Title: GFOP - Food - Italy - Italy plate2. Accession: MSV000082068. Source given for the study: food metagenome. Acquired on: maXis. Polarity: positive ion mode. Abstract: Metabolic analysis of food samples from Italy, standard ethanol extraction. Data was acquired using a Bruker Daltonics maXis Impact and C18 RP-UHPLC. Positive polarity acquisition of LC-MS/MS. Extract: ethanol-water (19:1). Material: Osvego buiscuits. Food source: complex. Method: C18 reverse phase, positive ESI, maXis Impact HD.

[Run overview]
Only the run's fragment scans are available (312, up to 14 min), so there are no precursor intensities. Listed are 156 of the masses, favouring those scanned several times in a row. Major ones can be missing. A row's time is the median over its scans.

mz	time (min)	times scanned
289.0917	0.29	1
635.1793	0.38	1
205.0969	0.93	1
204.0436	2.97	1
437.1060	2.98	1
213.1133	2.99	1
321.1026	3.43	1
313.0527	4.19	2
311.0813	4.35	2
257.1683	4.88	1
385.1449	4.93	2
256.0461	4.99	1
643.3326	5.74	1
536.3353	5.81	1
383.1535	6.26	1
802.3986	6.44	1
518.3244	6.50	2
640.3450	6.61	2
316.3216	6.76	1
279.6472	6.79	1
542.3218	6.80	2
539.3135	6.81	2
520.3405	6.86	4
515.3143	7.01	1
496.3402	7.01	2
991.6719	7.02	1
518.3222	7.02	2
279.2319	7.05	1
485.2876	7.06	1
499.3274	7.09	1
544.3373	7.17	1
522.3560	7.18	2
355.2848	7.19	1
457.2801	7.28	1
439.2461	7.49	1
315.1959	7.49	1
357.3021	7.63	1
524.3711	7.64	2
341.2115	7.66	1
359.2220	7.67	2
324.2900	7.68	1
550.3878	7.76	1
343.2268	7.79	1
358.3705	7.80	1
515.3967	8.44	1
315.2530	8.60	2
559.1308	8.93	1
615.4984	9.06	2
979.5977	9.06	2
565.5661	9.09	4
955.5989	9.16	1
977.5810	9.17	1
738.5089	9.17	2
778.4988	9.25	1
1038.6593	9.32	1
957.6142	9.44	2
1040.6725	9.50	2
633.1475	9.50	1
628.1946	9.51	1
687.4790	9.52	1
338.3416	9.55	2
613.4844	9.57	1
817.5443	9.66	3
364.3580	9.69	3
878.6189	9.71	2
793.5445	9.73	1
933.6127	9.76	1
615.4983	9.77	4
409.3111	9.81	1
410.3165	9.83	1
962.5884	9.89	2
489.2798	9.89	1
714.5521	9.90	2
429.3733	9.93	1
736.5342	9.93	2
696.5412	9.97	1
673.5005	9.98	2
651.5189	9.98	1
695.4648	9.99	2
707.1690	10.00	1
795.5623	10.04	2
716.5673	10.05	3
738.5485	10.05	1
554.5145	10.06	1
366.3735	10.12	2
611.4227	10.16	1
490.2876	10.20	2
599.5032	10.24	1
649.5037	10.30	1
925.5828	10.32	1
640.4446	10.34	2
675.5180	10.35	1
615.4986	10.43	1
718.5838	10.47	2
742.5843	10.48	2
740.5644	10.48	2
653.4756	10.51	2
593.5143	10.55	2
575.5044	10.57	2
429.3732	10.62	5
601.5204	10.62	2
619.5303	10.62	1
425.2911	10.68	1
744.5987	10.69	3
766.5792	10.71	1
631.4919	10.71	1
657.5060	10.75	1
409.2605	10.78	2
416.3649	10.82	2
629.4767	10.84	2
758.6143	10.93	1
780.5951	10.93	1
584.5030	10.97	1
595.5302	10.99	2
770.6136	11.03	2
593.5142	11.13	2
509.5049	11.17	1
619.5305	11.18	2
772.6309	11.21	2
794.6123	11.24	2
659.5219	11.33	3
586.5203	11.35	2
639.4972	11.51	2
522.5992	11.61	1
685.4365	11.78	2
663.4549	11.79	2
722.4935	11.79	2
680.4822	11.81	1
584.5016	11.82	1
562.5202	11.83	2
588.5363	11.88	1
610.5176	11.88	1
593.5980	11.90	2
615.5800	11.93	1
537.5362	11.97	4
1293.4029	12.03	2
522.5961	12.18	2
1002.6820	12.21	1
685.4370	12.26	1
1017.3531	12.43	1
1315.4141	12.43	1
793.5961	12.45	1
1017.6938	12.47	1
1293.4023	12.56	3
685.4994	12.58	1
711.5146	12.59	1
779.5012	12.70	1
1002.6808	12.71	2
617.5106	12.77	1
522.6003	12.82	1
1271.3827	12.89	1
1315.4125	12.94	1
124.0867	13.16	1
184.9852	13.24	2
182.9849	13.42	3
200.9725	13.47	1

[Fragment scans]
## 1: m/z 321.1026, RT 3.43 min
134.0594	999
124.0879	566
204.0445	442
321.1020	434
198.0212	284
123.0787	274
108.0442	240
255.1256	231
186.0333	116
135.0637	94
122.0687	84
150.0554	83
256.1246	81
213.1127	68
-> Putatively N4-Acetylsulfamethazine (C14H16N4O3S, [M+H]+): CC(=O)Nc1ccc(S(=O)(=O)Nc2nc(C)cc(C)n2)cc1. (Benzenoids / Benzene and substituted derivatives).
Fragment ions: m/z 108.0442 C6H6NO+; m/z 123.0787 C6H9N3+•; m/z 134.0594 C8H8NO+ (piece *c1ccc(NC(C)=O)cc1); m/z 150.0554 C8H8NO2+; m/z 186.0333 C6H8N3O2S+ (piece *S(=O)(=O)Nc1nc(C)cc(C)n1); m/z 198.0212 C8H8NO3S+ (piece *S(=O)(=O)c1ccc(NC(C)=O)cc1); m/z 204.0445 C6H10N3O3S+; m/z 213.1127 C12H13N4+; m/z 321.1020 precursor

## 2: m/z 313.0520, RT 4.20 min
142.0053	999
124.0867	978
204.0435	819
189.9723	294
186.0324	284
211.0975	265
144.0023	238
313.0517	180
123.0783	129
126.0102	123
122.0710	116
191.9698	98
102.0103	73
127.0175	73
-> Tentatively Cc1cc(C)nc(NS(=O)(=O)c2ccc(N)c(Cl)c2)n1 (C12H13ClN4O2S, [M+H]+). (p = 0.65). Class: Benzene and substituted derivatives.
Candidates for C12H13ClN4O2S [M+H]+, with the chance of each: 65% Cc1cc(C)nc(NS(=O)(=O)c2ccc(N)c(Cl)c2)n1; 5% Cc1cc(C)nc(NS(=O)(=O)c2ccc(N)cc2Cl)n1; 30% none of these
Fragment ions: m/z 102.0103 C4H5ClN+; m/z 122.0710 C6H8N3+; m/z 123.0783 C6H9N3+•; m/z 124.0867 C6H10N3+; m/z 126.0102 C6H5ClN+; m/z 142.0053 C6H5ClNO+; m/z 189.9723 C6H5ClNO2S+; m/z 211.0975 C12H11N4+; m/z 313.0517 precursor

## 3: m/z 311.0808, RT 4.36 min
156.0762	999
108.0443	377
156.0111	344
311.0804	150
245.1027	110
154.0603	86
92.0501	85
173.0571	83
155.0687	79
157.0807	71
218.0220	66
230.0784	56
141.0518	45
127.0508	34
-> [M+H]+ of C12H14N4O4S, probably Sulfadimethoxine, COc1cc(NS(=O)(=O)c2ccc(N)cc2)nc(OC)n1. (p = 0.78). Class: Benzene and substituted derivatives.
Candidates for C12H14N4O4S [M+H]+, with the chance of each: 78% Sulfadimethoxine, COc1cc(NS(=O)(=O)c2ccc(N)cc2)nc(OC)n1; 9% sulphamoprine, COc1cc(OC)nc(NS(=O)(=O)c2ccc(N)cc2)n1; 5% Sulfadoxine, COc1ncnc(NS(=O)(=O)c2ccc(N)cc2)c1OC; 8% none of these
Fragment ions: m/z 92.0501 C6H6N+ (piece *c1ccc(N)cc1); m/z 108.0443 C6H6NO+; m/z 154.0603 C6H8N3O2+ (piece *Nc1cc(OC)nc(OC)n1); m/z 156.0111 C6H6NO2S+ (piece *S(=O)(=O)c1ccc(N)cc1); m/z 156.0762 C6H10N3O2+ (piece *Nc1cc(OC)nc(OC)n1); m/z 218.0220 C6H8N3O4S+ (piece *S(=O)(=O)Nc1cc(OC)nc(OC)n1); m/z 245.1027 C12H13N4O2+; m/z 311.0804 precursor

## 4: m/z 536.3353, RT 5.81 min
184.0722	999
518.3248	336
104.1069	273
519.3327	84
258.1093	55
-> Tentatively the lipid LPC 18:2;O (C26H50NO8P, [M+H]+). (p = 0.92).
Fragment ions: m/z 104.1069 C5H14NO+; m/z 258.1093 C8H21NO6P+; m/z 518.3248 C26H49NO7P+

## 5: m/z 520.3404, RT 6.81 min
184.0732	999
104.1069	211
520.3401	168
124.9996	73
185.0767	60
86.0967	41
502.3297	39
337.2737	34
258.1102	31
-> Lipid: LPC 18:2 (C26H50NO7P, [M+H]+).
Fragment ions: m/z 86.0967 C5H12N+; m/z 104.1069 C5H14NO+; m/z 124.9996 C2H6O4P+; m/z 184.0732 C5H15NO4P+; m/z 520.3401 precursor

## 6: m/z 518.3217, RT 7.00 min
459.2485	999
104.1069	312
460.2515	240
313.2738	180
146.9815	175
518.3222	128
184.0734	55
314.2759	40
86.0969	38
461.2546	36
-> Tentative: LPC 16:0 (C24H50NO7P, [M+Na]+). Compound class: lysophosphatidylcholine.
Fragment ions: m/z 86.0969 C5H12N+; m/z 104.1069 C5H14NO+; m/z 146.9815 C2H5NaO4P+; m/z 313.2738 C19H37O3+; m/z 459.2485 C21H41NaO7P+; m/z 518.3222 precursor

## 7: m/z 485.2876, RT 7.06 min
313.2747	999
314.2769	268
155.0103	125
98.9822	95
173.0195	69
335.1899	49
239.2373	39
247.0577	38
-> Probably LPG 16:0, C22H45O9P, as [M+H]+.

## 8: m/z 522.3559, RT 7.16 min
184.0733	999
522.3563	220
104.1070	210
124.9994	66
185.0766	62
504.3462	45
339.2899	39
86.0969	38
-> Level 3: LPC 18:1 | C26H52NO7P | [M+H]+.
Fragment ions: m/z 104.1070 C5H14NO+; m/z 124.9994 C2H6O4P+; m/z 184.0733 C5H15NO4P+; m/z 504.3462 C26H51NO6P+; m/z 522.3563 precursor

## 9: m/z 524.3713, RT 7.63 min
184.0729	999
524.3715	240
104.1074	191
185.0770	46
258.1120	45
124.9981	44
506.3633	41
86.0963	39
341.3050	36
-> [M+H]+ of LPC 18:0, C26H54NO7P (rule-based lipid annotation). Branching and the place of the chain on the backbone are not determined.
Fragment ions: m/z 104.1074 C5H14NO+; m/z 184.0729 C5H15NO4P+; m/z 524.3715 precursor

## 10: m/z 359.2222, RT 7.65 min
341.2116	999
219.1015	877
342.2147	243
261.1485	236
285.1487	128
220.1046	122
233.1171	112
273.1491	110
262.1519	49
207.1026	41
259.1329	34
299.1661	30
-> [M+H]+ of C22H30O4. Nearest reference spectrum Cannabidiolic acid, c1(C(=O)O)c(CCCCC)cc(O)c(C2C=C(C)CCC2C(=C)C)c1O; the fit is partial, so an isomer is as likely.
Fragment ions: m/z 219.1015 C13H15O3+; m/z 233.1171 C14H17O3+; m/z 261.1485 C16H21O3+; m/z 273.1491 C17H21O3+; m/z 285.1487 C18H21O3+; m/z 341.2116 C22H29O3+

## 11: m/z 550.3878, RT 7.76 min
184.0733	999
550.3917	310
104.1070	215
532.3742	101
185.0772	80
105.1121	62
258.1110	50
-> Level 3: LPC 20:1 | C28H56NO7P | [M+H]+.
Fragment ions: m/z 104.1070 C5H14NO+; m/z 184.0733 C5H15NO4P+; m/z 532.3742 C28H55NO6P+; m/z 550.3917 precursor

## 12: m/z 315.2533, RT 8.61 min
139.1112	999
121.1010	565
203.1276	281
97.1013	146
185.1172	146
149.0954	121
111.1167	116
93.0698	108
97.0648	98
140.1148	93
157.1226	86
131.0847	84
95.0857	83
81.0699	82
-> [M+H]+ of Dibutyl sebacate (C18H34O4); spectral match. C(CCCCCC(=O)OCCCC)CCC(=O)OCCCC.
Fragment ions: m/z 81.0699 C6H9+; m/z 93.0698 C7H9+; m/z 95.0857 C7H11+; m/z 97.0648 C6H9O+; m/z 97.1013 C7H13+; m/z 111.1167 C8H15+; m/z 121.1010 C9H13+; m/z 131.0847 C10H11+; m/z 139.1112 C9H15O+; m/z 149.0954 C10H13O+; m/z 157.1226 C9H17O2+ (piece *CCCCC(=O)OCCCC); m/z 185.1172 C10H17O3+; m/z 203.1276 C10H19O4+

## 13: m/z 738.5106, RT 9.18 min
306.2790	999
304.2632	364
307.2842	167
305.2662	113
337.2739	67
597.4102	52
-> [M+H]+ of C41H72NO8P; a weak lead is CCC=CCC=CCC=CCCCCCCCC(=O)OCC(O)COP(=O)(O)OCCNC(=O)CCCCCCCC=CCC=CCCCCC or something close to it. (p = 0.51).
Fragment ions: m/z 304.2632 C20H34NO+; m/z 306.2790 C20H36NO+; m/z 337.2739 C21H37O3+

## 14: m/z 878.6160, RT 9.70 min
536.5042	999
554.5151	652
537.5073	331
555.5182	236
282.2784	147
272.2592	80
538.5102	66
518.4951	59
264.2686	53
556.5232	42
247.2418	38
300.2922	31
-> Tentatively the lipid Hex2Cer 34:1;O3 (C46H87NO14, [M+H]+). (p = 0.74).
Fragment ions: m/z 264.2686 C18H34N+; m/z 272.2592 C16H34NO2+; m/z 282.2784 C18H36NO+; m/z 536.5042 C34H66NO3+; m/z 554.5151 C34H68NO4+

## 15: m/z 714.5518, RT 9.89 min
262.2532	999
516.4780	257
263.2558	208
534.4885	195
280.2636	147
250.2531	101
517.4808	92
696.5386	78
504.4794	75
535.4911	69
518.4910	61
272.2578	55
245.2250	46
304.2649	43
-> Tentatively the lipid HexCer 34:2;O3 (C40H75NO9, [M+H]+). (p = 0.53).
Fragment ions: m/z 250.2531 C17H32N+; m/z 262.2532 C18H32N+; m/z 272.2578 C16H34NO2+; m/z 280.2636 C18H34NO+; m/z 516.4780 C34H62NO2+; m/z 518.4910 C34H64NO2+; m/z 534.4885 C34H64NO3+; m/z 696.5386 C40H74NO8+

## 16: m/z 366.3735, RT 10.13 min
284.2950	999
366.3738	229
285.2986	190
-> Likely N-cyclohexyloctadecanamide, CCCCCCCCCCCCCCCCCC(=O)NC1CCCCC1 or a close isomer (C24H47NO, [M+H]+). (p = 0.78).
Fragment ions: m/z 284.2950 C18H38NO+; m/z 366.3738 precursor

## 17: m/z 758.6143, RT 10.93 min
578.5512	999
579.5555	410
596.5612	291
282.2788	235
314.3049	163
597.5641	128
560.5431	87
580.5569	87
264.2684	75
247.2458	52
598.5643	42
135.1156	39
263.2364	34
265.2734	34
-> Tentatively the lipid HexCer 37:1;O3 (C43H83NO9, [M+H]+). (p = 0.64).
Fragment ions: m/z 264.2684 C18H34N+; m/z 282.2788 C18H36NO+; m/z 314.3049 C19H40NO2+; m/z 578.5512 C37H72NO3+; m/z 596.5612 C37H74NO4+

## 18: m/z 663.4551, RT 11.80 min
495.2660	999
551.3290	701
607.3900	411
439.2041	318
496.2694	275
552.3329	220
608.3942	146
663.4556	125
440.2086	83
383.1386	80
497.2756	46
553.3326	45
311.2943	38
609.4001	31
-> Level 2: Tris(2,4-di-tert-butylphenyl)phosphate | C42H63O4P | [M+H]+ | CC(C)(C)c1ccc(OP(=O)(Oc2ccc(C(C)(C)C)cc2C(C)(C)C)Oc2ccc(C(C)(C)C)cc2C(C)(C)C)c(C(C)(C)C)c1.
Fragment ions: m/z 439.2041 C26H32O4P+; m/z 495.2660 C30H40O4P+; m/z 551.3290 C34H48O4P+; m/z 607.3900 C38H56O4P+; m/z 663.4556 precursor

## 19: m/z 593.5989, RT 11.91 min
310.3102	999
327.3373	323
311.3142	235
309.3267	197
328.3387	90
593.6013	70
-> Likely CCCCCCCCCCCCCCCCCC(=O)NCCNC(=O)CCCCCCCCCCCCCCCCC or a close isomer (C38H76N2O2, [M+H]+). (p = 0.75).
Fragment ions: m/z 309.3267 C20H41N2+; m/z 310.3102 C20H40NO+; m/z 327.3373 C20H43N2O+; m/z 593.6013 precursor

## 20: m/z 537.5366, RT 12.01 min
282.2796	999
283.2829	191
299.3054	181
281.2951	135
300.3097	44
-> [M+H]+ of C34H68N2O2; a weak lead is N-[2-(hexadecanoylamino)ethyl]hexadecanamide, CCCCCCCCCCCCCCCC(=O)NCCNC(=O)CCCCCCCCCCCCCCC or something close to it. (p = 0.68).
Fragment ions: m/z 281.2951 C18H37N2+; m/z 282.2796 C18H36NO+; m/z 299.3054 C18H39N2O+

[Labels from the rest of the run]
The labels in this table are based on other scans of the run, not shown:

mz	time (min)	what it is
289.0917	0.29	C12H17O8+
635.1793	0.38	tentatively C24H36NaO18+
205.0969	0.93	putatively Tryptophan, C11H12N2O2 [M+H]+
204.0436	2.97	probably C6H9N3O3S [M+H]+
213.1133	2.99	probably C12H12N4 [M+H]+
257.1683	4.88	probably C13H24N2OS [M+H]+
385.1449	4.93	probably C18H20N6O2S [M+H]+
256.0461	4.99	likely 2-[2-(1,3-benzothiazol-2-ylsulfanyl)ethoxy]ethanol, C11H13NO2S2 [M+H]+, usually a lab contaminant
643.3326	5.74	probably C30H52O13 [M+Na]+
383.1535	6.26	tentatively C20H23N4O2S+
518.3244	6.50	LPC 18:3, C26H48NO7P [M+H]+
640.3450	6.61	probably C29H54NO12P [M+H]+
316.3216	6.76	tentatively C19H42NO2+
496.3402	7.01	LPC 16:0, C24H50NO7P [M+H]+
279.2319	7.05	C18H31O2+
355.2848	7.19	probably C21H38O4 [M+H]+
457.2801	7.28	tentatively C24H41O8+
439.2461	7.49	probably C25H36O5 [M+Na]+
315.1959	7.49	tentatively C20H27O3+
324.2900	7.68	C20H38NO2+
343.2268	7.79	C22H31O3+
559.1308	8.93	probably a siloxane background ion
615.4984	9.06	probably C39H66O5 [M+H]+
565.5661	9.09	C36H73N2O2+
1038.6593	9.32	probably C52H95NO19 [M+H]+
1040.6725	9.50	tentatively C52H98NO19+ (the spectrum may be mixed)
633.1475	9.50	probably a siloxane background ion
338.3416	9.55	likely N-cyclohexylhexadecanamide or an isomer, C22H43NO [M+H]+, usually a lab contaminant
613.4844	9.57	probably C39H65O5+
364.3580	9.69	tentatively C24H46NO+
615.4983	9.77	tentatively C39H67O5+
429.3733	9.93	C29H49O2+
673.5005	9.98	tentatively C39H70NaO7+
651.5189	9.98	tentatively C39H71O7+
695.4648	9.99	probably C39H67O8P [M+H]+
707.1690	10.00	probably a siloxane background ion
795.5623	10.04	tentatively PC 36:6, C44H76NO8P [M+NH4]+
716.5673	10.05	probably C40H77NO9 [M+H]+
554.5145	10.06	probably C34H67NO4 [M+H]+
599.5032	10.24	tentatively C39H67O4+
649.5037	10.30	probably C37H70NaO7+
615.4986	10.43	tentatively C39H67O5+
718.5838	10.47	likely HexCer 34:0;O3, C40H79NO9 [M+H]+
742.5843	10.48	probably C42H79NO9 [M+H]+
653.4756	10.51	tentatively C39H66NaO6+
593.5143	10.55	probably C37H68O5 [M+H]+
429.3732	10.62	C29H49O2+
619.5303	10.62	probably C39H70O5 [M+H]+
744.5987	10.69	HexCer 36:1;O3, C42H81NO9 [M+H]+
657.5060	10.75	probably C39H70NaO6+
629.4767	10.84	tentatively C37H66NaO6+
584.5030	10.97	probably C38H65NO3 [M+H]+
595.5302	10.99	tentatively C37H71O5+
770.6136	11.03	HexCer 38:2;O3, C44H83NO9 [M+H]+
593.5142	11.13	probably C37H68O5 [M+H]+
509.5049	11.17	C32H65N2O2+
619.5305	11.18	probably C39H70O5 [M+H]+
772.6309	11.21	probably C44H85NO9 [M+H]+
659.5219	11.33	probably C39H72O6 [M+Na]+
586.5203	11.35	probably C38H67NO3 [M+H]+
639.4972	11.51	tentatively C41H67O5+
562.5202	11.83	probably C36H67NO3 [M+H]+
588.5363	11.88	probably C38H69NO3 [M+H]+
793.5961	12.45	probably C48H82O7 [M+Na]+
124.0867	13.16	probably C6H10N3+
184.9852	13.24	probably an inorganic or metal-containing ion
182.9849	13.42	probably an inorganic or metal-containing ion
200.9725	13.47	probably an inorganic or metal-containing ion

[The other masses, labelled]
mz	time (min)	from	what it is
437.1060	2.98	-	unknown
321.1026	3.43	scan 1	putatively N4-Acetylsulfamethazine, C14H16N4O3S [M+H]+
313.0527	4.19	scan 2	tentatively Cc1cc(C)nc(NS(=O)(=O)c2ccc(N)c(Cl)c2)n1, C12H13ClN4O2S [M+H]+, often an added standard
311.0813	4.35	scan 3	likely Sulfadimethoxine, C12H14N4O4S [M+H]+, often an added standard
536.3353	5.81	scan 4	tentatively LPC 18:2;O, C26H50NO8P [M+H]+
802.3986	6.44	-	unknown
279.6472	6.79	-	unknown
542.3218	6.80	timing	probably [M+Na]+ of the molecule that gives 520.3405 (LPC 18:2)
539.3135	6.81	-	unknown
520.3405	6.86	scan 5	LPC 18:2, C26H50NO7P [M+H]+
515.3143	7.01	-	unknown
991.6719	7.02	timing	probably [2M+H]+ of the molecule that gives 496.3402 (LPC 16:0)
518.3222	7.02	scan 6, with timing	probably [M+Na]+ of the molecule that gives 496.3402 (LPC 16:0)
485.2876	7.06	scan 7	likely LPG 16:0, C22H45O9P [M+H]+
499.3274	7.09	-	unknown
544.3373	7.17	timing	probably [M+Na]+ of the molecule that gives 522.3560 (LPC 18:1)
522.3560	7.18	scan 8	LPC 18:1, C26H52NO7P [M+H]+
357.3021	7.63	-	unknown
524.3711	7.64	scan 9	LPC 18:0, C26H54NO7P [M+H]+
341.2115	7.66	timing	probably [M+H-H2O]+ of the molecule that gives 359.2220 (tentatively Cannabidiolic acid or an isomer)
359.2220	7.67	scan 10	tentatively Cannabidiolic acid or an isomer, C22H30O4 [M+H]+
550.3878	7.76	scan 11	LPC 20:1, C28H56NO7P [M+H]+
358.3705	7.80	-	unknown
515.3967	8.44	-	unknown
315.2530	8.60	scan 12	putatively Dibutyl sebacate, C18H34O4 [M+H]+, usually a lab contaminant
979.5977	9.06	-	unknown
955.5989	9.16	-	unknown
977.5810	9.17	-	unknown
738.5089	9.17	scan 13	tentatively CCC=CCC=CCC=CCCCCCCCC(=O)OCC(O)COP(=O)(O)OCCNC(=O)CCCCCCCC=CCC=CCCCCC or an isomer, C41H72NO8P [M+H]+
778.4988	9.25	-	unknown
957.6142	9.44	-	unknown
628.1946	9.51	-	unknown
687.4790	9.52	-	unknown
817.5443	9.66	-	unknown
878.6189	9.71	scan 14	tentatively Hex2Cer 34:1;O3, C46H87NO14 [M+H]+
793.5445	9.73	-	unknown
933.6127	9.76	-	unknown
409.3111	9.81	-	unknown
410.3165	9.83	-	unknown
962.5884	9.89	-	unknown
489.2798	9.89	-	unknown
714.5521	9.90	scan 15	tentatively HexCer 34:2;O3, C40H75NO9 [M+H]+
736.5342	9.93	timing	probably [M+Na]+ of the molecule that gives 714.5521 (tentatively HexCer 34:2;O3)
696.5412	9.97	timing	probably [M+H-H2O]+ of the molecule that gives 714.5521 (tentatively HexCer 34:2;O3)
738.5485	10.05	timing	probably [M+Na]+ of the molecule that gives 716.5673 (C40H77NO9)
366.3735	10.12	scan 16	likely N-cyclohexyloctadecanamide or an isomer, C24H47NO [M+H]+, usually a lab contaminant
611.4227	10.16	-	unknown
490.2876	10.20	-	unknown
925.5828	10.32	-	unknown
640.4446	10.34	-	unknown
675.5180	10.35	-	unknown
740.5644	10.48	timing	probably [M+Na]+ of the molecule that gives 718.5838 (likely HexCer 34:0;O3)
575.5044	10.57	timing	probably [M+H-H2O]+ of the molecule that gives 593.5143 (C37H68O5)
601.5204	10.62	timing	probably [M+H-H2O]+ of the molecule that gives 619.5303 (C39H70O5)
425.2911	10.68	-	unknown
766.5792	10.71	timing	probably [M+Na]+ of the molecule that gives 744.5987 (HexCer 36:1;O3)
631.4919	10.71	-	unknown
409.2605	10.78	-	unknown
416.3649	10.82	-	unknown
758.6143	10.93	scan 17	tentatively HexCer 37:1;O3, C43H83NO9 [M+H]+
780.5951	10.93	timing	probably [M+Na]+ of the molecule that gives 758.6143 (tentatively HexCer 37:1;O3)
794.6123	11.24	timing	probably [M+Na]+ of the molecule that gives 772.6309 (C44H85NO9)
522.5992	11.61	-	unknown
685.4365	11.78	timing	probably [M+Na]+ of the molecule that gives 663.4549 (putatively Tris(2,4-di-tert-butylphenyl)phosphate), usually a lab contaminant
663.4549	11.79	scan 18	putatively Tris(2,4-di-tert-butylphenyl)phosphate, C42H63O4P [M+H]+, usually a lab contaminant
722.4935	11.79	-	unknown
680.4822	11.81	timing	probably [M+NH4]+ of the molecule that gives 663.4549 (putatively Tris(2,4-di-tert-butylphenyl)phosphate), usually a lab contaminant
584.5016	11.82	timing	probably [M+Na]+ of the molecule that gives 562.5202 (C36H67NO3)
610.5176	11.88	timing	probably [M+Na]+ of the molecule that gives 588.5363 (C38H69NO3)
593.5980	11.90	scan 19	likely CCCCCCCCCCCCCCCCCC(=O)NCCNC(=O)CCCCCCCCCCCCCCCCC or an isomer, C38H76N2O2 [M+H]+, usually a lab contaminant
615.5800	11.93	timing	probably [M+Na]+ of the molecule that gives 593.5980 (C38H76N2O2), usually a lab contaminant
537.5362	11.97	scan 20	tentatively N-[2-(hexadecanoylamino)ethyl]hexadecanamide or an isomer, C34H68N2O2 [M+H]+, usually a lab contaminant
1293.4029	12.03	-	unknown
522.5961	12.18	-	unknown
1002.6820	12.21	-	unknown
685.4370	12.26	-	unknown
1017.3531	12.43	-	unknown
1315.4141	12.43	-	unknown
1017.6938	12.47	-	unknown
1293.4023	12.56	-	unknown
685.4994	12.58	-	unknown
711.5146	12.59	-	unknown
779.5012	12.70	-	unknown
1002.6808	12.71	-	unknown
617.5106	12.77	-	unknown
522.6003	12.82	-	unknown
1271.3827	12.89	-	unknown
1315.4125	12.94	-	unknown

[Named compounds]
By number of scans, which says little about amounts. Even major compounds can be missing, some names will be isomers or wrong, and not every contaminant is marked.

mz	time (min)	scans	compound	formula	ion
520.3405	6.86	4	LPC 18:2	C26H50NO7P	[M+H]+
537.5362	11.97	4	tentatively N-[2-(hexadecanoylamino)ethyl]hexadecanamide or an isomer, usually a lab contaminant	C34H68N2O2	[M+H]+
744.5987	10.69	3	HexCer 36:1;O3	C42H81NO9	[M+H]+
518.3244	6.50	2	LPC 18:3	C26H48NO7P	[M+H]+
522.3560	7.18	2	LPC 18:1	C26H52NO7P	[M+H]+
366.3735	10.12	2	likely N-cyclohexyloctadecanamide or an isomer, usually a lab contaminant	C24H47NO	[M+H]+
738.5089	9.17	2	tentatively CCC=CCC=CCC=CCCCCCCCC(=O)OCC(O)COP(=O)(O)OCCNC(=O)CCCCCCCC=CCC=CCCCCC or an isomer	C41H72NO8P	[M+H]+
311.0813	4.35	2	likely Sulfadimethoxine, often an added standard	C12H14N4O4S	[M+H]+
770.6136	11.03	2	HexCer 38:2;O3	C44H83NO9	[M+H]+
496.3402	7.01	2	LPC 16:0	C24H50NO7P	[M+H]+
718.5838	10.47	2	likely HexCer 34:0;O3	C40H79NO9	[M+H]+
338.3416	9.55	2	likely N-cyclohexylhexadecanamide or an isomer, usually a lab contaminant	C22H43NO	[M+H]+
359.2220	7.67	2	tentatively Cannabidiolic acid or an isomer	C22H30O4	[M+H]+
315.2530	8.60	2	putatively Dibutyl sebacate, usually a lab contaminant	C18H34O4	[M+H]+
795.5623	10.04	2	tentatively PC 36:6	C44H76NO8P	[M+NH4]+
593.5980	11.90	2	likely CCCCCCCCCCCCCCCCCC(=O)NCCNC(=O)CCCCCCCCCCCCCCCCC or an isomer, usually a lab contaminant	C38H76N2O2	[M+H]+
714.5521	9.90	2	tentatively HexCer 34:2;O3	C40H75NO9	[M+H]+
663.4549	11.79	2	putatively Tris(2,4-di-tert-butylphenyl)phosphate, usually a lab contaminant	C42H63O4P	[M+H]+
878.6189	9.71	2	tentatively Hex2Cer 34:1;O3	C46H87NO14	[M+H]+
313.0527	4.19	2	tentatively Cc1cc(C)nc(NS(=O)(=O)c2ccc(N)c(Cl)c2)n1, often an added standard	C12H13ClN4O2S	[M+H]+
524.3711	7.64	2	LPC 18:0	C26H54NO7P	[M+H]+
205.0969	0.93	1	putatively Tryptophan	C11H12N2O2	[M+H]+
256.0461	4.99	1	likely 2-[2-(1,3-benzothiazol-2-ylsulfanyl)ethoxy]ethanol, usually a lab contaminant	C11H13NO2S2	[M+H]+
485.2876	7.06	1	likely LPG 16:0	C22H45O9P	[M+H]+
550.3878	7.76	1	LPC 20:1	C28H56NO7P	[M+H]+
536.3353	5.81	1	tentatively LPC 18:2;O	C26H50NO8P	[M+H]+
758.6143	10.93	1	tentatively HexCer 37:1;O3	C43H83NO9	[M+H]+
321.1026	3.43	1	putatively N4-Acetylsulfamethazine	C14H16N4O3S	[M+H]+